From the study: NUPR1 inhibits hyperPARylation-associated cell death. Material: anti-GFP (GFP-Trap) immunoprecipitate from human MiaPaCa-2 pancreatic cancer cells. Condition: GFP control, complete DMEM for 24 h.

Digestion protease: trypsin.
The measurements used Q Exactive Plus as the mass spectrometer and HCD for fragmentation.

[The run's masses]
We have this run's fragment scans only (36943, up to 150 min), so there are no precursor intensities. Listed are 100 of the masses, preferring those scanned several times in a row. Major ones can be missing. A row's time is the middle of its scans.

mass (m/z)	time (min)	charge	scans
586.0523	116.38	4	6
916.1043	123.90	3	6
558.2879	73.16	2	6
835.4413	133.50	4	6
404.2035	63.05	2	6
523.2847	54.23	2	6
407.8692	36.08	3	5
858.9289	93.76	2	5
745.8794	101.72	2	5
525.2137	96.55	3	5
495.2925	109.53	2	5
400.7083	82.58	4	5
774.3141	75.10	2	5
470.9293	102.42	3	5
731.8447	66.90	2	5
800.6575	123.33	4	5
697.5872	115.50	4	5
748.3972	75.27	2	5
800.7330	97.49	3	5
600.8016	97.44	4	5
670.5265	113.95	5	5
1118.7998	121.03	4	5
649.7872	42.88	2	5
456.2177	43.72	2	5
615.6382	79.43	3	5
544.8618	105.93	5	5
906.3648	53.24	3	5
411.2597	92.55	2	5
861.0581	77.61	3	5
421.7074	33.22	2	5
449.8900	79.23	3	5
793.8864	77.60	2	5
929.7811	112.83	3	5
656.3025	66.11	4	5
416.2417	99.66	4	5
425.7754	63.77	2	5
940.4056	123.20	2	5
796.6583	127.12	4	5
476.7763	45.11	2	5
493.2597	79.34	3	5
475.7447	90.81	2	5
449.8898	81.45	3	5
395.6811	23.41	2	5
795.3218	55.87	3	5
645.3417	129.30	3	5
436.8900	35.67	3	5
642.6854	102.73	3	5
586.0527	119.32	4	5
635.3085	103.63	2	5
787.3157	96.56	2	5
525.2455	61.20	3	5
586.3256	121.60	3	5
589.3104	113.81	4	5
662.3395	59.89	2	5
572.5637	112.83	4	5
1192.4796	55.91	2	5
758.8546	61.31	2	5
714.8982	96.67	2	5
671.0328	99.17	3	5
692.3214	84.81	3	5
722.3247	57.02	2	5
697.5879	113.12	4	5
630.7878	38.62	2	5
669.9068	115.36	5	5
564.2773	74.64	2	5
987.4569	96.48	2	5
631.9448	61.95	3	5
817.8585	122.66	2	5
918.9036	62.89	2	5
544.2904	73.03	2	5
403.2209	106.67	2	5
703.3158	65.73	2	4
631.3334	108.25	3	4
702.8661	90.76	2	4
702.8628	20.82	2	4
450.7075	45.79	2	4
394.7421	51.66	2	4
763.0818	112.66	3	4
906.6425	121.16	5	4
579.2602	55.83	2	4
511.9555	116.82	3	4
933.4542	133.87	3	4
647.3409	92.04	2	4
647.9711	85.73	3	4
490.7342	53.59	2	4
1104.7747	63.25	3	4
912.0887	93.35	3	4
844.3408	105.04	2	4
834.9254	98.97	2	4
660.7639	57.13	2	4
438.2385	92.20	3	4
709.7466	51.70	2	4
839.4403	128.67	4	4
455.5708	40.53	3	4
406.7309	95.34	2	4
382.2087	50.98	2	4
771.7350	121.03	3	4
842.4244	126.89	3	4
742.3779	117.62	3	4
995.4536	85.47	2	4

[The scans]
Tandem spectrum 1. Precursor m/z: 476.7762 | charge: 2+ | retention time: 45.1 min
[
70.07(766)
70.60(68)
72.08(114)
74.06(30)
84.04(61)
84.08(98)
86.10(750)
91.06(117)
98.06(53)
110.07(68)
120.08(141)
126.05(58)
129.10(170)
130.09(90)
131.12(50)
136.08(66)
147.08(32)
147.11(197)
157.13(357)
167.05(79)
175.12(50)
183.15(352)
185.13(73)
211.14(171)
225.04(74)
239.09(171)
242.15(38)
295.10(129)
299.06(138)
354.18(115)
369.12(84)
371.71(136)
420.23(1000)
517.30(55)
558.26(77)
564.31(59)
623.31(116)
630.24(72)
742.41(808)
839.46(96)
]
Best match: LPPQQIEK (95%)
From: F-actin-capping protein subunit beta (CAPZB, P47756)
Peak assignments: 147.11 = y1 | 517.30 = y4 | 742.41 = y6 | 371.71 = y6 2+ | 839.46 = y7 | 420.23 = y7 2+ | 211.14 = b2 | 564.31 = b5 | 129.10 = y1-H2O | 130.09 = y1-NH3 | 183.15 = a2 | 354.18 = int. PQQ | 70.07 = Imm-P | 84.04 = Imm-E-H2O | 84.08 = Imm-K-NH3 | 86.10 = Imm-L/I

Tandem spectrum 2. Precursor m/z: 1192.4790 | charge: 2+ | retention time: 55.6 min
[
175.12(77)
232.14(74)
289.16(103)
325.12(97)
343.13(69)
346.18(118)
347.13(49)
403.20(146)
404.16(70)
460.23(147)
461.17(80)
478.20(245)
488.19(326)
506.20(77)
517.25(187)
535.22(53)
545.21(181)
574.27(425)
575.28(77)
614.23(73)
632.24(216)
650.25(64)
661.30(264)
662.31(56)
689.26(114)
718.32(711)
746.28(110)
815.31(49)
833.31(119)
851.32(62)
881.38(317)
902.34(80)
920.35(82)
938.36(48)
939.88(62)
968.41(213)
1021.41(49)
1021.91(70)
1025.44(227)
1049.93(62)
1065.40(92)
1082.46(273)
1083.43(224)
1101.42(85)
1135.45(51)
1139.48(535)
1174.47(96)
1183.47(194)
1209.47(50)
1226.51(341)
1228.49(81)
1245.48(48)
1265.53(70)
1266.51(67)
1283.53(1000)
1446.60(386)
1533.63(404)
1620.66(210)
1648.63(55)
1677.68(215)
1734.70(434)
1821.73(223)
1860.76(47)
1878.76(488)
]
Best match: GGGGGGYGSGGSSYGSGGGSYGSGGGGGGGR (99%)
From: Keratin, type II cytoskeletal 1 (KRT1, P04264) (or a close relative), a common contaminant
Peak assignments: 175.12 = y1 | 232.14 = y2 | 289.16 = y3 | 346.18 = y4 | 403.20 = y5 | 460.23 = y6 | 517.25 = y7 | 574.27 = y8 | 661.30 = y9 | 718.32 = y10 | 881.38 = y11 | 968.41 = y12 | 1025.44 = y13 | 1082.46 = y14 | 1139.48 = y15 | 1226.51 = y16 | 1283.53 = y17 | 1446.60 = y18 | 1533.63 = y19 | 1620.66 = y20 | 1677.68 = y21 | 1734.70 = y22 | 1821.73 = y23 | 1878.76 = y24 | 939.88 = y24 2+ | 1021.41 = y25 2+ | 1049.93 = y26 2+ | 1135.45 = y29 2+ | 343.13 = b6 | 506.20 = b7 | 650.25 = b9 | 851.32 = b12 | 938.36 = b13 | 1101.42 = b14 | 1245.48 = b16 | 1265.53 = y17-H2O | 1266.51 = y17-NH3 | 1860.76 = y24-H2O | 325.12 = b6-H2O | 488.19 = b7-H2O | 545.21 = b8-H2O | 632.24 = b9-H2O | 689.26 = b10-H2O | 746.28 = b11-H2O | 833.31 = b12-H2O | 920.35 = b13-H2O | 1648.63 = b21-H2O | 478.20 = a7 | 1183.47 = precursor-H2O 2+ | 1021.91 = y25 2+ isotope

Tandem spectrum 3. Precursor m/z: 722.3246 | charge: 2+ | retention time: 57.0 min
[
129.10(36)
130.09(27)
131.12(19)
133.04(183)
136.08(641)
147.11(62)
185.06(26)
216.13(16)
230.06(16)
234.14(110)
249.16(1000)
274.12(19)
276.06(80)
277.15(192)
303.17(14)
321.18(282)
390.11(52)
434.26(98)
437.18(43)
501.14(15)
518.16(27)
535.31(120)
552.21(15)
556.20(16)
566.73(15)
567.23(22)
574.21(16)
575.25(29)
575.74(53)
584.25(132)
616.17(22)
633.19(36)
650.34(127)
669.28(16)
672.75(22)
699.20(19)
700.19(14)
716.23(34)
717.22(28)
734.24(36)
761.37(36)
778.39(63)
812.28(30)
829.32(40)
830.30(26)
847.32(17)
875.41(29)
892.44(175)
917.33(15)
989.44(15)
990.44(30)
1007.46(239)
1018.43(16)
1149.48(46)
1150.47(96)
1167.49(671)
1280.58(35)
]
Best match: YIC[+57.0215]DNQDTISSK (99%)
From: Albumin (ALB, P02769, Bos taurus), a common contaminant
Peak assignments: 147.11 = y1 | 234.14 = y2 | 321.18 = y3 | 434.26 = y4 | 535.31 = y5 | 650.34 = y6 | 778.39 = y7 | 892.44 = y8 | 1007.46 = y9 | 1167.49 = y10 | 584.25 = y10 2+ | 1280.58 = y11 | 277.15 = b2 | 437.18 = b3 | 552.21 = b4 | 129.10 = y1-H2O | 130.09 = y1-NH3 | 216.13 = y2-H2O | 303.17 = y3-H2O | 761.37 = y7-NH3 | 875.41 = y8-NH3 | 990.44 = y9-NH3 | 1149.48 = y10-H2O | 1150.47 = y10-NH3 | 575.25 = y10-H2O 2+ | 575.74 = y10-NH3 2+ | 249.16 = a2 | 274.12 = int. IC[+57.0215] | 276.06 = int. C[+57.0215]D | 390.11 = int. C[+57.0215]DN | 518.16 = int. C[+57.0215]DNQ | 133.04 = Imm-C(cam) | 136.08 = Imm-Y

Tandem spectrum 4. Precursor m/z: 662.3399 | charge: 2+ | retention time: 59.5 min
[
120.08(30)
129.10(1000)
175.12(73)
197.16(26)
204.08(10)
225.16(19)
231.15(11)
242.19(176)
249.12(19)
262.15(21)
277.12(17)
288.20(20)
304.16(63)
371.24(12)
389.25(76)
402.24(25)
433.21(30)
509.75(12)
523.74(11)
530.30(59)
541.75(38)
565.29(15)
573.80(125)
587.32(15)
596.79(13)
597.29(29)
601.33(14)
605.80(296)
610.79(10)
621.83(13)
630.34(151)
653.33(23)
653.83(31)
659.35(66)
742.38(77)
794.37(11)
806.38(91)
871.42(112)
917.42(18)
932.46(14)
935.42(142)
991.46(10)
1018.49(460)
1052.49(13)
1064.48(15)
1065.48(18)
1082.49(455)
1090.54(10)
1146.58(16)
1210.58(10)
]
Best match: IKFEM[+15.9949]EQNLR (99%)
From: Keratin, type I cytoskeletal 9 (KRT9, P35527) (or a close relative), a common contaminant
Peak assignments: 175.12 = y1 | 288.20 = y2 | 402.24 = y3 | 530.30 = y4 | 659.35 = y5 | 806.38 = y6 | 935.42 = y7 | 1082.49 = y8 | 541.75 = y8 2+ | 1210.58 = y9 | 605.80 = y9 2+ | 242.19 = b2 | 389.25 = b3 | 794.37 = b6 | 742.38 = y6-CH4SO | 871.42 = y7-CH4SO | 917.42 = y7-H2O | 1018.49 = y8-CH4SO | 1064.48 = y8-H2O | 509.75 = y8-CH4SO 2+ | 1146.58 = y9-CH4SO | 573.80 = y9-CH4SO 2+ | 596.79 = y9-H2O 2+ | 597.29 = y9-NH3 2+ | 225.16 = b2-NH3 | 371.24 = b3-H2O | 601.33 = b5-CH4SO | 630.34 = precursor-CH4SO 2+ | 653.33 = precursor-H2O 2+ | 653.83 = precursor-NH3 2+ | 249.12 = int. FE-CO | 277.12 = int. FE | 120.08 = Imm-F | 1065.48 = y8-H2O isotope

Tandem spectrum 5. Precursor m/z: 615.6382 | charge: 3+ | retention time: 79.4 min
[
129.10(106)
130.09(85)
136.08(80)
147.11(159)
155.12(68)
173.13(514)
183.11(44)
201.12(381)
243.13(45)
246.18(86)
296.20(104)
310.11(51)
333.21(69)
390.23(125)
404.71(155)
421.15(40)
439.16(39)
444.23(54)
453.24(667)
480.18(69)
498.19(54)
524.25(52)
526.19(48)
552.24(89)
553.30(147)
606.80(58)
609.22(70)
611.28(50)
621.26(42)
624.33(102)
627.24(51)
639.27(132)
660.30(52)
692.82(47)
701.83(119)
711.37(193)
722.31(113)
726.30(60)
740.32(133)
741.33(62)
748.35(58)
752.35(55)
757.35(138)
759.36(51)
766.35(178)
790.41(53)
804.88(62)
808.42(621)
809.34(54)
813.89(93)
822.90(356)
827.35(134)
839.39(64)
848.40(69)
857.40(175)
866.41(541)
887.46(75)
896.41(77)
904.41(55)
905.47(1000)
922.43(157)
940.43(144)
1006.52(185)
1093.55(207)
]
Best match: LSLEGDHSTPPSAYGSVK (99%)
From: Annexin A2 (ANXA2, P07355) (or a close relative)
Peak assignments: 147.11 = y1 | 246.18 = y2 | 333.21 = y3 | 390.23 = y4 | 553.30 = y5 | 624.33 = y6 | 711.37 = y7 | 808.42 = y8 | 404.71 = y8 2+ | 905.47 = y9 | 453.24 = y9 2+ | 1006.52 = y10 | 1093.55 = y11 | 701.83 = y14 2+ | 766.35 = y15 2+ | 822.90 = y16 2+ | 866.41 = y17 2+ | 201.12 = b2 | 752.35 = b7 | 839.39 = b8 | 940.43 = b9 | 129.10 = y1-H2O | 130.09 = y1-NH3 | 790.41 = y8-H2O | 887.46 = y9-H2O | 444.23 = y9-H2O 2+ | 606.80 = y12-H2O 2+ | 692.82 = y14-H2O 2+ | 757.35 = y15-H2O 2+ | 813.89 = y16-H2O 2+ | 857.40 = y17-H2O 2+ | 183.11 = b2-H2O | 296.20 = b3-H2O | 922.43 = b9-H2O | 173.13 = a2 | 243.13 = int. LE | 310.11 = int. GDH | 439.16 = int. EGDH | 136.08 = Imm-Y

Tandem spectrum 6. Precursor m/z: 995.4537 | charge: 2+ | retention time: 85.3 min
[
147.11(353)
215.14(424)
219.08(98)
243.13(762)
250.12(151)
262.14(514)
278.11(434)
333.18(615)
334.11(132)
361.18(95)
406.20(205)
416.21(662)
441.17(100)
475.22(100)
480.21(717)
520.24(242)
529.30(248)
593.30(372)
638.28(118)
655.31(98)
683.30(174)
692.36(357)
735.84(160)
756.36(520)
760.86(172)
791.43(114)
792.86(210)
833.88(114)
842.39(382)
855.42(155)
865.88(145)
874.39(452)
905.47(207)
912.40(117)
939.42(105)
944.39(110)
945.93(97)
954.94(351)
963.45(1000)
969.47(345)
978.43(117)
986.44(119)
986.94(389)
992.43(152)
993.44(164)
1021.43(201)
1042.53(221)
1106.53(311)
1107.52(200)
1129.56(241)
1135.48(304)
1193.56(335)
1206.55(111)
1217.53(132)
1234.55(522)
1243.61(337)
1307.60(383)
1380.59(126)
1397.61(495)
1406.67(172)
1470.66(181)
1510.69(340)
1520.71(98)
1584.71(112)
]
Best match: LEYNYNSHNVYIM[+15.9949]ADK (99%)
From: Green fluorescent protein (GFP, P42212, Aequorea victoria)
Peak assignments: 147.11 = y1 | 262.14 = y2 | 333.18 = y3 | 480.21 = y4 | 593.30 = y5 | 756.36 = y6 | 855.42 = y7 | 969.47 = y8 | 1106.53 = y9 | 1193.56 = y10 | 1307.60 = y11 | 1470.66 = y12 | 735.84 = y12 2+ | 1584.71 = y13 | 792.86 = y13 2+ | 874.39 = y14 2+ | 243.13 = b2 | 406.20 = b3 | 520.24 = b4 | 683.30 = b5 | 1021.43 = b8 | 1135.48 = b9 | 1234.55 = b10 | 1397.61 = b11 | 1510.69 = b12 | 416.21 = y4-CH4SO | 529.30 = y5-CH4SO | 692.36 = y6-CH4SO | 791.43 = y7-CH4SO | 905.47 = y8-CH4SO | 1042.53 = y9-CH4SO | 1129.56 = y10-CH4SO | 1243.61 = y11-CH4SO | 1406.67 = y12-CH4SO | 1520.71 = y13-CH4SO | 760.86 = y13-CH4SO 2+ | 842.39 = y14-CH4SO 2+ | 865.88 = y14-NH3 2+ | 1217.53 = b10-NH3 | 1380.59 = b11-NH3 | 215.14 = a2 | 655.31 = a5 | 993.44 = a8 | 1206.55 = a10 | 963.45 = precursor-CH4SO 2+ | 986.44 = precursor-H2O 2+ | 986.94 = precursor-NH3 2+ | 219.08 = int. M[+15.9949]A | 250.12 = int. YN-CO | 278.11 = int. YN | 334.11 = int. M[+15.9949]AD | 441.17 = int. YNY

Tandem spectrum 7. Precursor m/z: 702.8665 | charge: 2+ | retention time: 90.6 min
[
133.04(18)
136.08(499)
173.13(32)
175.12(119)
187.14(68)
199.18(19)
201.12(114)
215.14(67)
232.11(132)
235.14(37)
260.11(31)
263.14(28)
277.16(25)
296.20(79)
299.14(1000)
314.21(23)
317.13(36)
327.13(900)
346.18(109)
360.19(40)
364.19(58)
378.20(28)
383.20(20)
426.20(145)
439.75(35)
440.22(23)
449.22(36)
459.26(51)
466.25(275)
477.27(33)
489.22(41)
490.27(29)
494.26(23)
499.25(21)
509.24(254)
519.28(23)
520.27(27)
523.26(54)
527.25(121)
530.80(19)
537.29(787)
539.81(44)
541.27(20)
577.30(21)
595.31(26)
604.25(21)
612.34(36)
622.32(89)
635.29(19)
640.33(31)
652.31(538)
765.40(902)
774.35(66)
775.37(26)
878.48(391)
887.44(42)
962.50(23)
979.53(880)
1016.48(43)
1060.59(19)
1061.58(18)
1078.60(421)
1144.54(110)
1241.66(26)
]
Best match: YYVTIIDAPGHR (99%)
From: Elongation factor 1-alpha 1 (EEF1A1, P68104) (or a close relative)
Peak assignments: 175.12 = y1 | 466.25 = y4 | 537.29 = y5 | 652.31 = y6 | 765.40 = y7 | 383.20 = y7 2+ | 878.48 = y8 | 439.75 = y8 2+ | 979.53 = y9 | 1078.60 = y10 | 539.81 = y10 2+ | 1241.66 = y11 | 327.13 = b2 | 426.20 = b3 | 527.25 = b4 | 640.33 = b5 | 449.22 = y4-NH3 | 520.27 = y5-NH3 | 635.29 = y6-NH3 | 962.50 = y9-NH3 | 1060.59 = y10-H2O | 1061.58 = y10-NH3 | 530.80 = y10-H2O 2+ | 509.24 = b4-H2O | 622.32 = b5-H2O | 299.14 = a2 | 499.25 = a4 | 612.34 = a5 | 173.13 = int. VT-CO | 187.14 = int. TI-CO | 201.12 = int. VT | 215.14 = int. TI | 235.14 = int. YV-CO | 263.14 = int. YV | 296.20 = int. VTI-H2O | 314.21 = int. VTI | 346.18 = int. YVT-H2O | 364.19 = int. YVT | 477.27 = int. YVTI | 136.08 = Imm-Y

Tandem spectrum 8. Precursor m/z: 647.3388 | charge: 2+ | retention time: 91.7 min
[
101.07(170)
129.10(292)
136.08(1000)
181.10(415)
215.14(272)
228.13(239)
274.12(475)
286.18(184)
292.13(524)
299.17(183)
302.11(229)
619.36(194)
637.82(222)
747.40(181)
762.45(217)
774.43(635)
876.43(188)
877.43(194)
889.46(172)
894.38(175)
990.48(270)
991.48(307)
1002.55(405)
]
Best match: YQLDPTASISAK (90%)
From: Non-selective voltage-gated ion channel VDAC2 (VDAC2, P45880)
Peak assignments: 774.43 = y8 | 889.46 = y9 | 1002.55 = y10 | 292.13 = b2 | 129.10 = y1-H2O | 274.12 = b2-H2O | 101.07 = Imm-Q | 136.08 = Imm-Y

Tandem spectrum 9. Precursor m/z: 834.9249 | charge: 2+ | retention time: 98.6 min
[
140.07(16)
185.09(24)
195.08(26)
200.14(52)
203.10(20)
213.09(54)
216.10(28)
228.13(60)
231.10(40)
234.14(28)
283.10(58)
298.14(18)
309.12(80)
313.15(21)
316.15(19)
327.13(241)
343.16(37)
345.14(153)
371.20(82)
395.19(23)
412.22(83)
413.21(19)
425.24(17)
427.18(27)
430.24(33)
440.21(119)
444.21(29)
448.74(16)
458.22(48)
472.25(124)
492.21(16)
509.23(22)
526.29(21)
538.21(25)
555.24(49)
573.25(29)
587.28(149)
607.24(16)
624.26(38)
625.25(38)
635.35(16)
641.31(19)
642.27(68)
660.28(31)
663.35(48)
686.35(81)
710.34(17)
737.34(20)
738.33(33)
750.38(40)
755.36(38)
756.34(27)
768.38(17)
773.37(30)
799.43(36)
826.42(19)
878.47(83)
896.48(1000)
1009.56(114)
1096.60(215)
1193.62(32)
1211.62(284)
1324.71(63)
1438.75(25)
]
Best match: ETNLDSLPLVDTHSK (99%)
From: Vimentin (VIM, P08670)
Peak assignments: 234.14 = y2 | 371.20 = y3 | 472.25 = y4 | 587.28 = y5 | 686.35 = y6 | 799.43 = y7 | 896.48 = y8 | 448.74 = y8 2+ | 1009.56 = y9 | 1096.60 = y10 | 1211.62 = y11 | 1324.71 = y12 | 1438.75 = y13 | 231.10 = b2 | 345.14 = b3 | 458.22 = b4 | 573.25 = b5 | 660.28 = b6 | 773.37 = b7 | 878.47 = y8-H2O | 1193.62 = y11-H2O | 213.09 = b2-H2O | 327.13 = b3-H2O | 440.21 = b4-H2O | 555.24 = b5-H2O | 642.27 = b6-H2O | 755.36 = b7-H2O | 756.34 = b7-NH3 | 203.10 = a2 | 826.42 = precursor-NH3 2+ | 200.14 = int. NL-CO | 216.10 = int. TN | 228.13 = int. NL | 298.14 = int. LDS-H2O | 316.15 = int. LDS | 343.16 = int. NLD | 425.24 = int. PLVD | 444.21 = int. TNLD | 526.29 = int. PLVDT | 663.35 = int. PLVDTH

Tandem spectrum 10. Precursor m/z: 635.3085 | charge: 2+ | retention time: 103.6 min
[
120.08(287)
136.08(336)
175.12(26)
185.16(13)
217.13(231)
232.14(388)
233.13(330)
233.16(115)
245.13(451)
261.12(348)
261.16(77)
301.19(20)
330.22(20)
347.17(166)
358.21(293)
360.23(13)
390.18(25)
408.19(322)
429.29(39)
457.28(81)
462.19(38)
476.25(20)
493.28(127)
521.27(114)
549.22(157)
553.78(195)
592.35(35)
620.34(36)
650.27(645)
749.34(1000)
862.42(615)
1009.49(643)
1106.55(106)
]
Best match: YPFIVTSDDGR (99%)
From: 5'-nucleotidase (NT5E, P21589)
Peak assignments: 175.12 = y1 | 232.14 = y2 | 347.17 = y3 | 462.19 = y4 | 549.22 = y5 | 650.27 = y6 | 749.34 = y7 | 862.42 = y8 | 1009.49 = y9 | 1106.55 = y10 | 553.78 = y10 2+ | 261.12 = b2 | 408.19 = b3 | 521.27 = b4 | 620.34 = b5 | 390.18 = b3-H2O | 233.13 = a2 | 493.28 = a4 | 592.35 = a5 | 217.13 = int. PF-CO | 233.16 = int. FI-CO | 245.13 = int. PF | 261.16 = int. FI | 358.21 = int. PFI | 360.23 = int. FIV | 457.28 = int. PFIV | 120.08 = Imm-F | 136.08 = Imm-Y

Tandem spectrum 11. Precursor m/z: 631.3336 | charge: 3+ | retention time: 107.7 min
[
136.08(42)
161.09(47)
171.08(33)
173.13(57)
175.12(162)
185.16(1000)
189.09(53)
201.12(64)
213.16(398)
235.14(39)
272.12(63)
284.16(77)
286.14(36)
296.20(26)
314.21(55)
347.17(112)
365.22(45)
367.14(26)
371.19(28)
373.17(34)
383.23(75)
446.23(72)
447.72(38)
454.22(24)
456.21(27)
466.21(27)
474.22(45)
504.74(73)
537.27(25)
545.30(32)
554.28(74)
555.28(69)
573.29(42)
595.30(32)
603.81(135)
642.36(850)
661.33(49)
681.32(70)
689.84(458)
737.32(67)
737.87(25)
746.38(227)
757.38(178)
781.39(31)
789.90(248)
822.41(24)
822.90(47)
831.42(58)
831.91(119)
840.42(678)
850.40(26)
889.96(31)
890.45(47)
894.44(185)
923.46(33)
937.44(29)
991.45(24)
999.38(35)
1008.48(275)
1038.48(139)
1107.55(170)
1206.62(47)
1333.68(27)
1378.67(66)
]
Best match: LVTSIGDVVNHDPVVGDR (99%)
From: Glycogen phosphorylase, brain form (PYGB, P11216)
Peak assignments: 175.12 = y1 | 347.17 = y3 | 446.23 = y4 | 545.30 = y5 | 642.36 = y6 | 757.38 = y7 | 894.44 = y8 | 447.72 = y8 2+ | 1008.48 = y9 | 504.74 = y9 2+ | 1107.55 = y10 | 554.28 = y10 2+ | 1206.62 = y11 | 603.81 = y11 2+ | 661.33 = y12 2+ | 1378.67 = y13 | 689.84 = y13 2+ | 746.38 = y14 2+ | 789.90 = y15 2+ | 840.42 = y16 2+ | 889.96 = y17 2+ | 213.16 = b2 | 314.21 = b3 | 991.45 = y9-NH3 | 595.30 = y11-NH3 2+ | 681.32 = y13-NH3 2+ | 737.87 = y14-NH3 2+ | 781.39 = y15-NH3 2+ | 831.42 = y16-H2O 2+ | 831.91 = y16-NH3 2+ | 296.20 = b3-H2O | 383.23 = b4-H2O | 185.16 = a2 | 161.09 = int. TS-CO | 171.08 = int. TS-H2O | 173.13 = int. VT-CO | 189.09 = int. TS | 201.12 = int. VT | 272.12 = int. GDV | 286.14 = int. IGD | 367.14 = int. NHD | 371.19 = int. GDVV | 373.17 = int. SIGD | 466.21 = int. VNHD | 890.45 = y17 2+ isotope

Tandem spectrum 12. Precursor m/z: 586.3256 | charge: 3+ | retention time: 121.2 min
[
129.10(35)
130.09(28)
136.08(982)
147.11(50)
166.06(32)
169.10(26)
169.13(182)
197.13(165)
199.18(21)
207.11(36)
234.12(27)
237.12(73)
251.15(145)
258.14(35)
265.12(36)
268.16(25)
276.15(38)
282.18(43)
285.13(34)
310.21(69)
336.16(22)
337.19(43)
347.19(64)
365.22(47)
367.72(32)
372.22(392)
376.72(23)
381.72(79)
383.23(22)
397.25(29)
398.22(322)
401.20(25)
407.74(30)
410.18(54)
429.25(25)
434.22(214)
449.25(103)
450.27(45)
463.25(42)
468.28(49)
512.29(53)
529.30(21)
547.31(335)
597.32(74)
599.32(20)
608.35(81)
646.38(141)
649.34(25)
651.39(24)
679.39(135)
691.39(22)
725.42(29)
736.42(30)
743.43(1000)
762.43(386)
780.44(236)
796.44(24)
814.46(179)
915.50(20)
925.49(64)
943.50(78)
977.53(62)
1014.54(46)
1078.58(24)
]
Best match: IHFPLATYAPVISAEK (99%)
From: Tubulin alpha-1A chain (TUBA1A, Q71U36) (or a close relative)
Peak assignments: 147.11 = y1 | 276.15 = y2 | 347.19 = y3 | 434.22 = y4 | 547.31 = y5 | 646.38 = y6 | 743.43 = y7 | 372.22 = y7 2+ | 814.46 = y8 | 407.74 = y8 2+ | 977.53 = y9 | 1078.58 = y10 | 251.15 = b2 | 398.22 = b3 | 608.35 = b5 | 679.39 = b6 | 780.44 = b7 | 943.50 = b8 | 1014.54 = b9 | 129.10 = y1-H2O | 130.09 = y1-NH3 | 258.14 = y2-H2O | 529.30 = y5-H2O | 725.42 = y7-H2O | 762.43 = b7-H2O | 381.72 = b7-H2O 2+ | 925.49 = b8-H2O | 463.25 = b8-H2O 2+ | 651.39 = a6 | 915.50 = a8 | 169.10 = int. AP | 169.13 = int. PV-CO | 197.13 = int. PV | 237.12 = int. TY-CO | 265.12 = int. TY | 268.16 = int. APV | 282.18 = int. PLA | 285.13 = int. HF | 310.21 = int. PVI | 336.16 = int. ATY | 383.23 = int. PLAT | 397.25 = int. PVIS | 401.20 = int. ISAE | 429.25 = int. FPLA | 468.28 = int. PVISA | 597.32 = int. PVISAE | 136.08 = Imm-Y

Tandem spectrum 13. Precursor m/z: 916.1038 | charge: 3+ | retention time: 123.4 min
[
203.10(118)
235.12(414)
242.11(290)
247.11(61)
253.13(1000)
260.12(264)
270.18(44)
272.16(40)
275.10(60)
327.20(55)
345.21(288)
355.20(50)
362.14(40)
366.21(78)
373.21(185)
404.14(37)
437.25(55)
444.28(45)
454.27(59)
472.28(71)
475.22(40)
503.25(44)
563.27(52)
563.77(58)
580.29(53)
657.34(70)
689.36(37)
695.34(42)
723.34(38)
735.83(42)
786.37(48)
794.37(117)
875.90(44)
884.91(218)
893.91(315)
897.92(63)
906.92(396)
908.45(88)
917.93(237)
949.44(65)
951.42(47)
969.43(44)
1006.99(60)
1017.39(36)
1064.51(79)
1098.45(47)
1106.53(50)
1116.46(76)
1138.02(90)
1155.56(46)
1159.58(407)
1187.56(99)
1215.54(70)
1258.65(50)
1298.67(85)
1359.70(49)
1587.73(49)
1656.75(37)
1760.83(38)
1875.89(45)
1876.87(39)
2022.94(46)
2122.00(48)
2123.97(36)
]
Best match: TTGIVM[+15.9949]DSGDGVTHTVPIYEGYALPH (99%)
From: Actin, cytoplasmic 1 (ACTB, P60709) (or a close relative)
Peak assignments: 253.13 = y2 | 366.21 = y3 | 437.25 = y4 | 657.34 = y6 | 786.37 = y7 | 949.44 = y8 | 475.22 = y8 2+ | 1159.58 = y10 | 580.29 = y10 2+ | 1258.65 = y11 | 1359.70 = y12 | 1006.99 = y19 2+ | 1064.51 = y20 2+ | 1138.02 = y21 2+ | 1187.56 = y22 2+ | 203.10 = b2 | 260.12 = b3 | 373.21 = b4 | 472.28 = b5 | 1587.73 = b16 | 794.37 = b16 2+ | 235.12 = y2-H2O | 1155.56 = y22-CH4SO 2+ | 242.11 = b3-H2O | 355.20 = b4-H2O | 454.27 = b5-H2O | 735.83 = b15-H2O 2+ | 345.21 = a4 | 444.28 = a5 | 247.11 = int. VM[+15.9949] | 270.18 = int. GIV | 272.16 = int. TGI | 362.14 = int. VM[+15.9949]D | 503.25 = int. PIYE | 723.34 = int. PIYEGY

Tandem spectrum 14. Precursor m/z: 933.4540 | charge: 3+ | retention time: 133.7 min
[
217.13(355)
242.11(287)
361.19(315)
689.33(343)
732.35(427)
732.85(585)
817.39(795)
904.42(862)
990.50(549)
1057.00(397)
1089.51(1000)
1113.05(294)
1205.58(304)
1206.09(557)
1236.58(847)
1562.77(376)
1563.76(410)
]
Best match: SGPFGQIFRPDNFVFGQSGAGNNWAK (90%)
From: Tubulin beta-4B chain (TUBB4B, P68371) (or a close relative)
Peak assignments: 689.33 = y6 | 817.39 = y8 | 904.42 = y9 | 1089.51 = y11 | 1236.58 = y12 | 1113.05 = y20 2+ | 1205.58 = y22 2+ | 242.11 = b3 | 732.35 = b13 2+ | 1562.77 = b14 | 732.85 = y14-H2O 2+ | 361.19 = int. NFV | 1206.09 = y22 2+ isotope | 1563.76 = b14 isotope

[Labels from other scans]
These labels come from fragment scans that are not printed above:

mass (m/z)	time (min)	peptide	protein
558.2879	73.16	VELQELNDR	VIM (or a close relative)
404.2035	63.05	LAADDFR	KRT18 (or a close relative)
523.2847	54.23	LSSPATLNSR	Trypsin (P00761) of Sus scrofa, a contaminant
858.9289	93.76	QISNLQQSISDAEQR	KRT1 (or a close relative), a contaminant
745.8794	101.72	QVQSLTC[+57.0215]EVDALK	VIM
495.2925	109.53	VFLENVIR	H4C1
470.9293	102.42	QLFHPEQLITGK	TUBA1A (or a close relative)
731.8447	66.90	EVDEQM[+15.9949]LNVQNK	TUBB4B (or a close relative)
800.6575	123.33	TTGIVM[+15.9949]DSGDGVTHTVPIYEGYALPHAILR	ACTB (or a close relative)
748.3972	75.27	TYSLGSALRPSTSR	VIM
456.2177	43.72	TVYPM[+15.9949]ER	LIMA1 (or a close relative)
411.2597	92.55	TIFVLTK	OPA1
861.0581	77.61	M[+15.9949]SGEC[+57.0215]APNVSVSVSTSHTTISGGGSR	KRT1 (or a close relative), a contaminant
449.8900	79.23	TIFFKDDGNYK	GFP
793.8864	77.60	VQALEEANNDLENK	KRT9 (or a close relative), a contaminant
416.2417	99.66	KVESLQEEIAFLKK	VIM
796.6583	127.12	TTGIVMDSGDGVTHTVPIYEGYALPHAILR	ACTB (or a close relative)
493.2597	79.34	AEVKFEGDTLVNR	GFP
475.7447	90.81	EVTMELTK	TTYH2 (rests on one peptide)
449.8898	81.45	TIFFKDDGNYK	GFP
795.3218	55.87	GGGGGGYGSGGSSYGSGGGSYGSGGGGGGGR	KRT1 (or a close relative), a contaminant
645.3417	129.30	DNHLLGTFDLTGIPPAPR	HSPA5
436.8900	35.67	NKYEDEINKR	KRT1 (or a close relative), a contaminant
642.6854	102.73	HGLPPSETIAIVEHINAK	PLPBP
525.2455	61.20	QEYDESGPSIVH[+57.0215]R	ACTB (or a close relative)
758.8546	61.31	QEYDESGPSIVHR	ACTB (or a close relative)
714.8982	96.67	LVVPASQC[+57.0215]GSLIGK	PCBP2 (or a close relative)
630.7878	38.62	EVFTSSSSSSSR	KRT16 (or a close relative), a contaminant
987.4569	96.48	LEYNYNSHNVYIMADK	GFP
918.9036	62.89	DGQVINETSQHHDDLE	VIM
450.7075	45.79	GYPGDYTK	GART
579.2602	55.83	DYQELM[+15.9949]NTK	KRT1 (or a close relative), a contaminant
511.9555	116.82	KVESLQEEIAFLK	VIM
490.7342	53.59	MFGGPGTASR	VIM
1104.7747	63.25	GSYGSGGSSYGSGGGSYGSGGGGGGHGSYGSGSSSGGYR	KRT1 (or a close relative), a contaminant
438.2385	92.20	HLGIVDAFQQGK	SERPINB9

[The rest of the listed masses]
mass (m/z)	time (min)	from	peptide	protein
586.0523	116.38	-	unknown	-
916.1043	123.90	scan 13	TTGIVM[+15.9949]DSGDGVTHTVPIYEGYALPH	ACTB (or a close relative)
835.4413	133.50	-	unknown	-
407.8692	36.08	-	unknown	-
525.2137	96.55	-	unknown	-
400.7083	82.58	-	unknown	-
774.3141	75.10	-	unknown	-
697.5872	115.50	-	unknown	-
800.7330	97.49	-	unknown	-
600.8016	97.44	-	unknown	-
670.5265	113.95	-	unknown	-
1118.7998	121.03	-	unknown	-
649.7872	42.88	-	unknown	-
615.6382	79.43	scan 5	LSLEGDHSTPPSAYGSVK	ANXA2 (or a close relative)
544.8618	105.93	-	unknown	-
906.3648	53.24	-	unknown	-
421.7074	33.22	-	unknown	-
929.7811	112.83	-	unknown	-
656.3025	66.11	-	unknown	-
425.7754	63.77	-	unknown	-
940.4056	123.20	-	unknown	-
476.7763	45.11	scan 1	LPPQQIEK	CAPZB
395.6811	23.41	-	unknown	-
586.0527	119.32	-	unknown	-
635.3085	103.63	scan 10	YPFIVTSDDGR	NT5E
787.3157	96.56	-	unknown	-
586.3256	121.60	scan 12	IHFPLATYAPVISAEK	TUBA1A (or a close relative)
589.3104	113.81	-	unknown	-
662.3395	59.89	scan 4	IKFEM[+15.9949]EQNLR	KRT9 (or a close relative), a contaminant
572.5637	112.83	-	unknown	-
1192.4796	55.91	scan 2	GGGGGGYGSGGSSYGSGGGSYGSGGGGGGGR	KRT1 (or a close relative), a contaminant
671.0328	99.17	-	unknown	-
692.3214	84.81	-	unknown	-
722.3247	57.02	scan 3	YIC[+57.0215]DNQDTISSK	ALB of Bos taurus, a contaminant
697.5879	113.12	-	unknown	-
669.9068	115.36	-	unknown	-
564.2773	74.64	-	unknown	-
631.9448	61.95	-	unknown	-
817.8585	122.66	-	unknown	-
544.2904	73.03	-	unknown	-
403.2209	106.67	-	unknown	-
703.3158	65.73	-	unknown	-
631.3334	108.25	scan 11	LVTSIGDVVNHDPVVGDR	PYGB
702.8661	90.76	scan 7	YYVTIIDAPGHR	EEF1A1 (or a close relative)
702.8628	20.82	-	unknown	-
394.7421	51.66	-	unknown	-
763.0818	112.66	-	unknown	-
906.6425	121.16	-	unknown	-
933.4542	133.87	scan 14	SGPFGQIFRPDNFVFGQSGAGNNWAK	TUBB4B (or a close relative)
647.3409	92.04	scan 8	YQLDPTASISAK	VDAC2
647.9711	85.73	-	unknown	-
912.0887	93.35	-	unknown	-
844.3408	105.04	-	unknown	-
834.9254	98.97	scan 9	ETNLDSLPLVDTHSK	VIM
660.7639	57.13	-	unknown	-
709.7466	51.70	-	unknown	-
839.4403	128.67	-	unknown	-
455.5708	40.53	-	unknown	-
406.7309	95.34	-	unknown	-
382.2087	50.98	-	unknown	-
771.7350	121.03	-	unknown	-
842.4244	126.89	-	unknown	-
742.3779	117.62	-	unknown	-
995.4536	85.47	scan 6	LEYNYNSHNVYIM[+15.9949]ADK	GFP

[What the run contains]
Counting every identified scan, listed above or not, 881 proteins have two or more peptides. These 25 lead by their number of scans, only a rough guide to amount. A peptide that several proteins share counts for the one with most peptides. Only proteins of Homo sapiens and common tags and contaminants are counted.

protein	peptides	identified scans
Green fluorescent protein (GFP, P42212, Aequorea victoria)	28	437
Actin, cytoplasmic 1 (ACTB, P60709) (or a close relative)	37	392
Vimentin (VIM, P08670)	56	308
Keratin, type II cytoskeletal 1 (KRT1, P04264), a common contaminant	55	200
Keratin, type I cytoskeletal 9 (KRT9, P35527), a common contaminant	35	141
Trypsin (P00761, Sus scrofa), a common contaminant	16	141
Plectin (PLEC, Q15149)	111	124
Tubulin beta-4B chain (TUBB4B, P68371)	26	116
Heat shock cognate 71 kDa protein (HSPA8, P11142)	37	114
Fatty acid synthase (FASN, P49327)	62	99
Keratin, type I cytoskeletal 10 (KRT10, P13645), a common contaminant	32	95
LIM domain and actin-binding protein 1 (LIMA1, Q9UHB6)	46	86
Glycogen phosphorylase, brain form (PYGB, P11216)	41	85
Keratin, type II cytoskeletal 8 (KRT8, P05787)	30	84
Keratin, type I cytoskeletal 18 (KRT18, P05783)	28	79
Peroxiredoxin-1 (PRDX1, Q06830)	15	71
Tubulin alpha-1A chain (TUBA1A, Q71U36) (or a close relative)	24	70
Albumin (ALB, P02769, Bos taurus), a common contaminant	36	66
Elongation factor 1-alpha 1 (EEF1A1, P68104) (or a close relative)	20	66
Neuroblast differentiation-associated protein AHNAK (AHNAK, Q09666)	57	64
Dynamin-like GTPase OPA1, mitochondrial (OPA1, O60313)	40	64
Keratin, type II cytoskeletal 2 epidermal (KRT2, P35908), a common contaminant	30	60
Alpha-actinin-4 (ACTN4, O43707)	37	57
Multifunctional protein CAD (CAD, P27708)	41	53
Stress-70 protein, mitochondrial (HSPA9, P38646)	30	52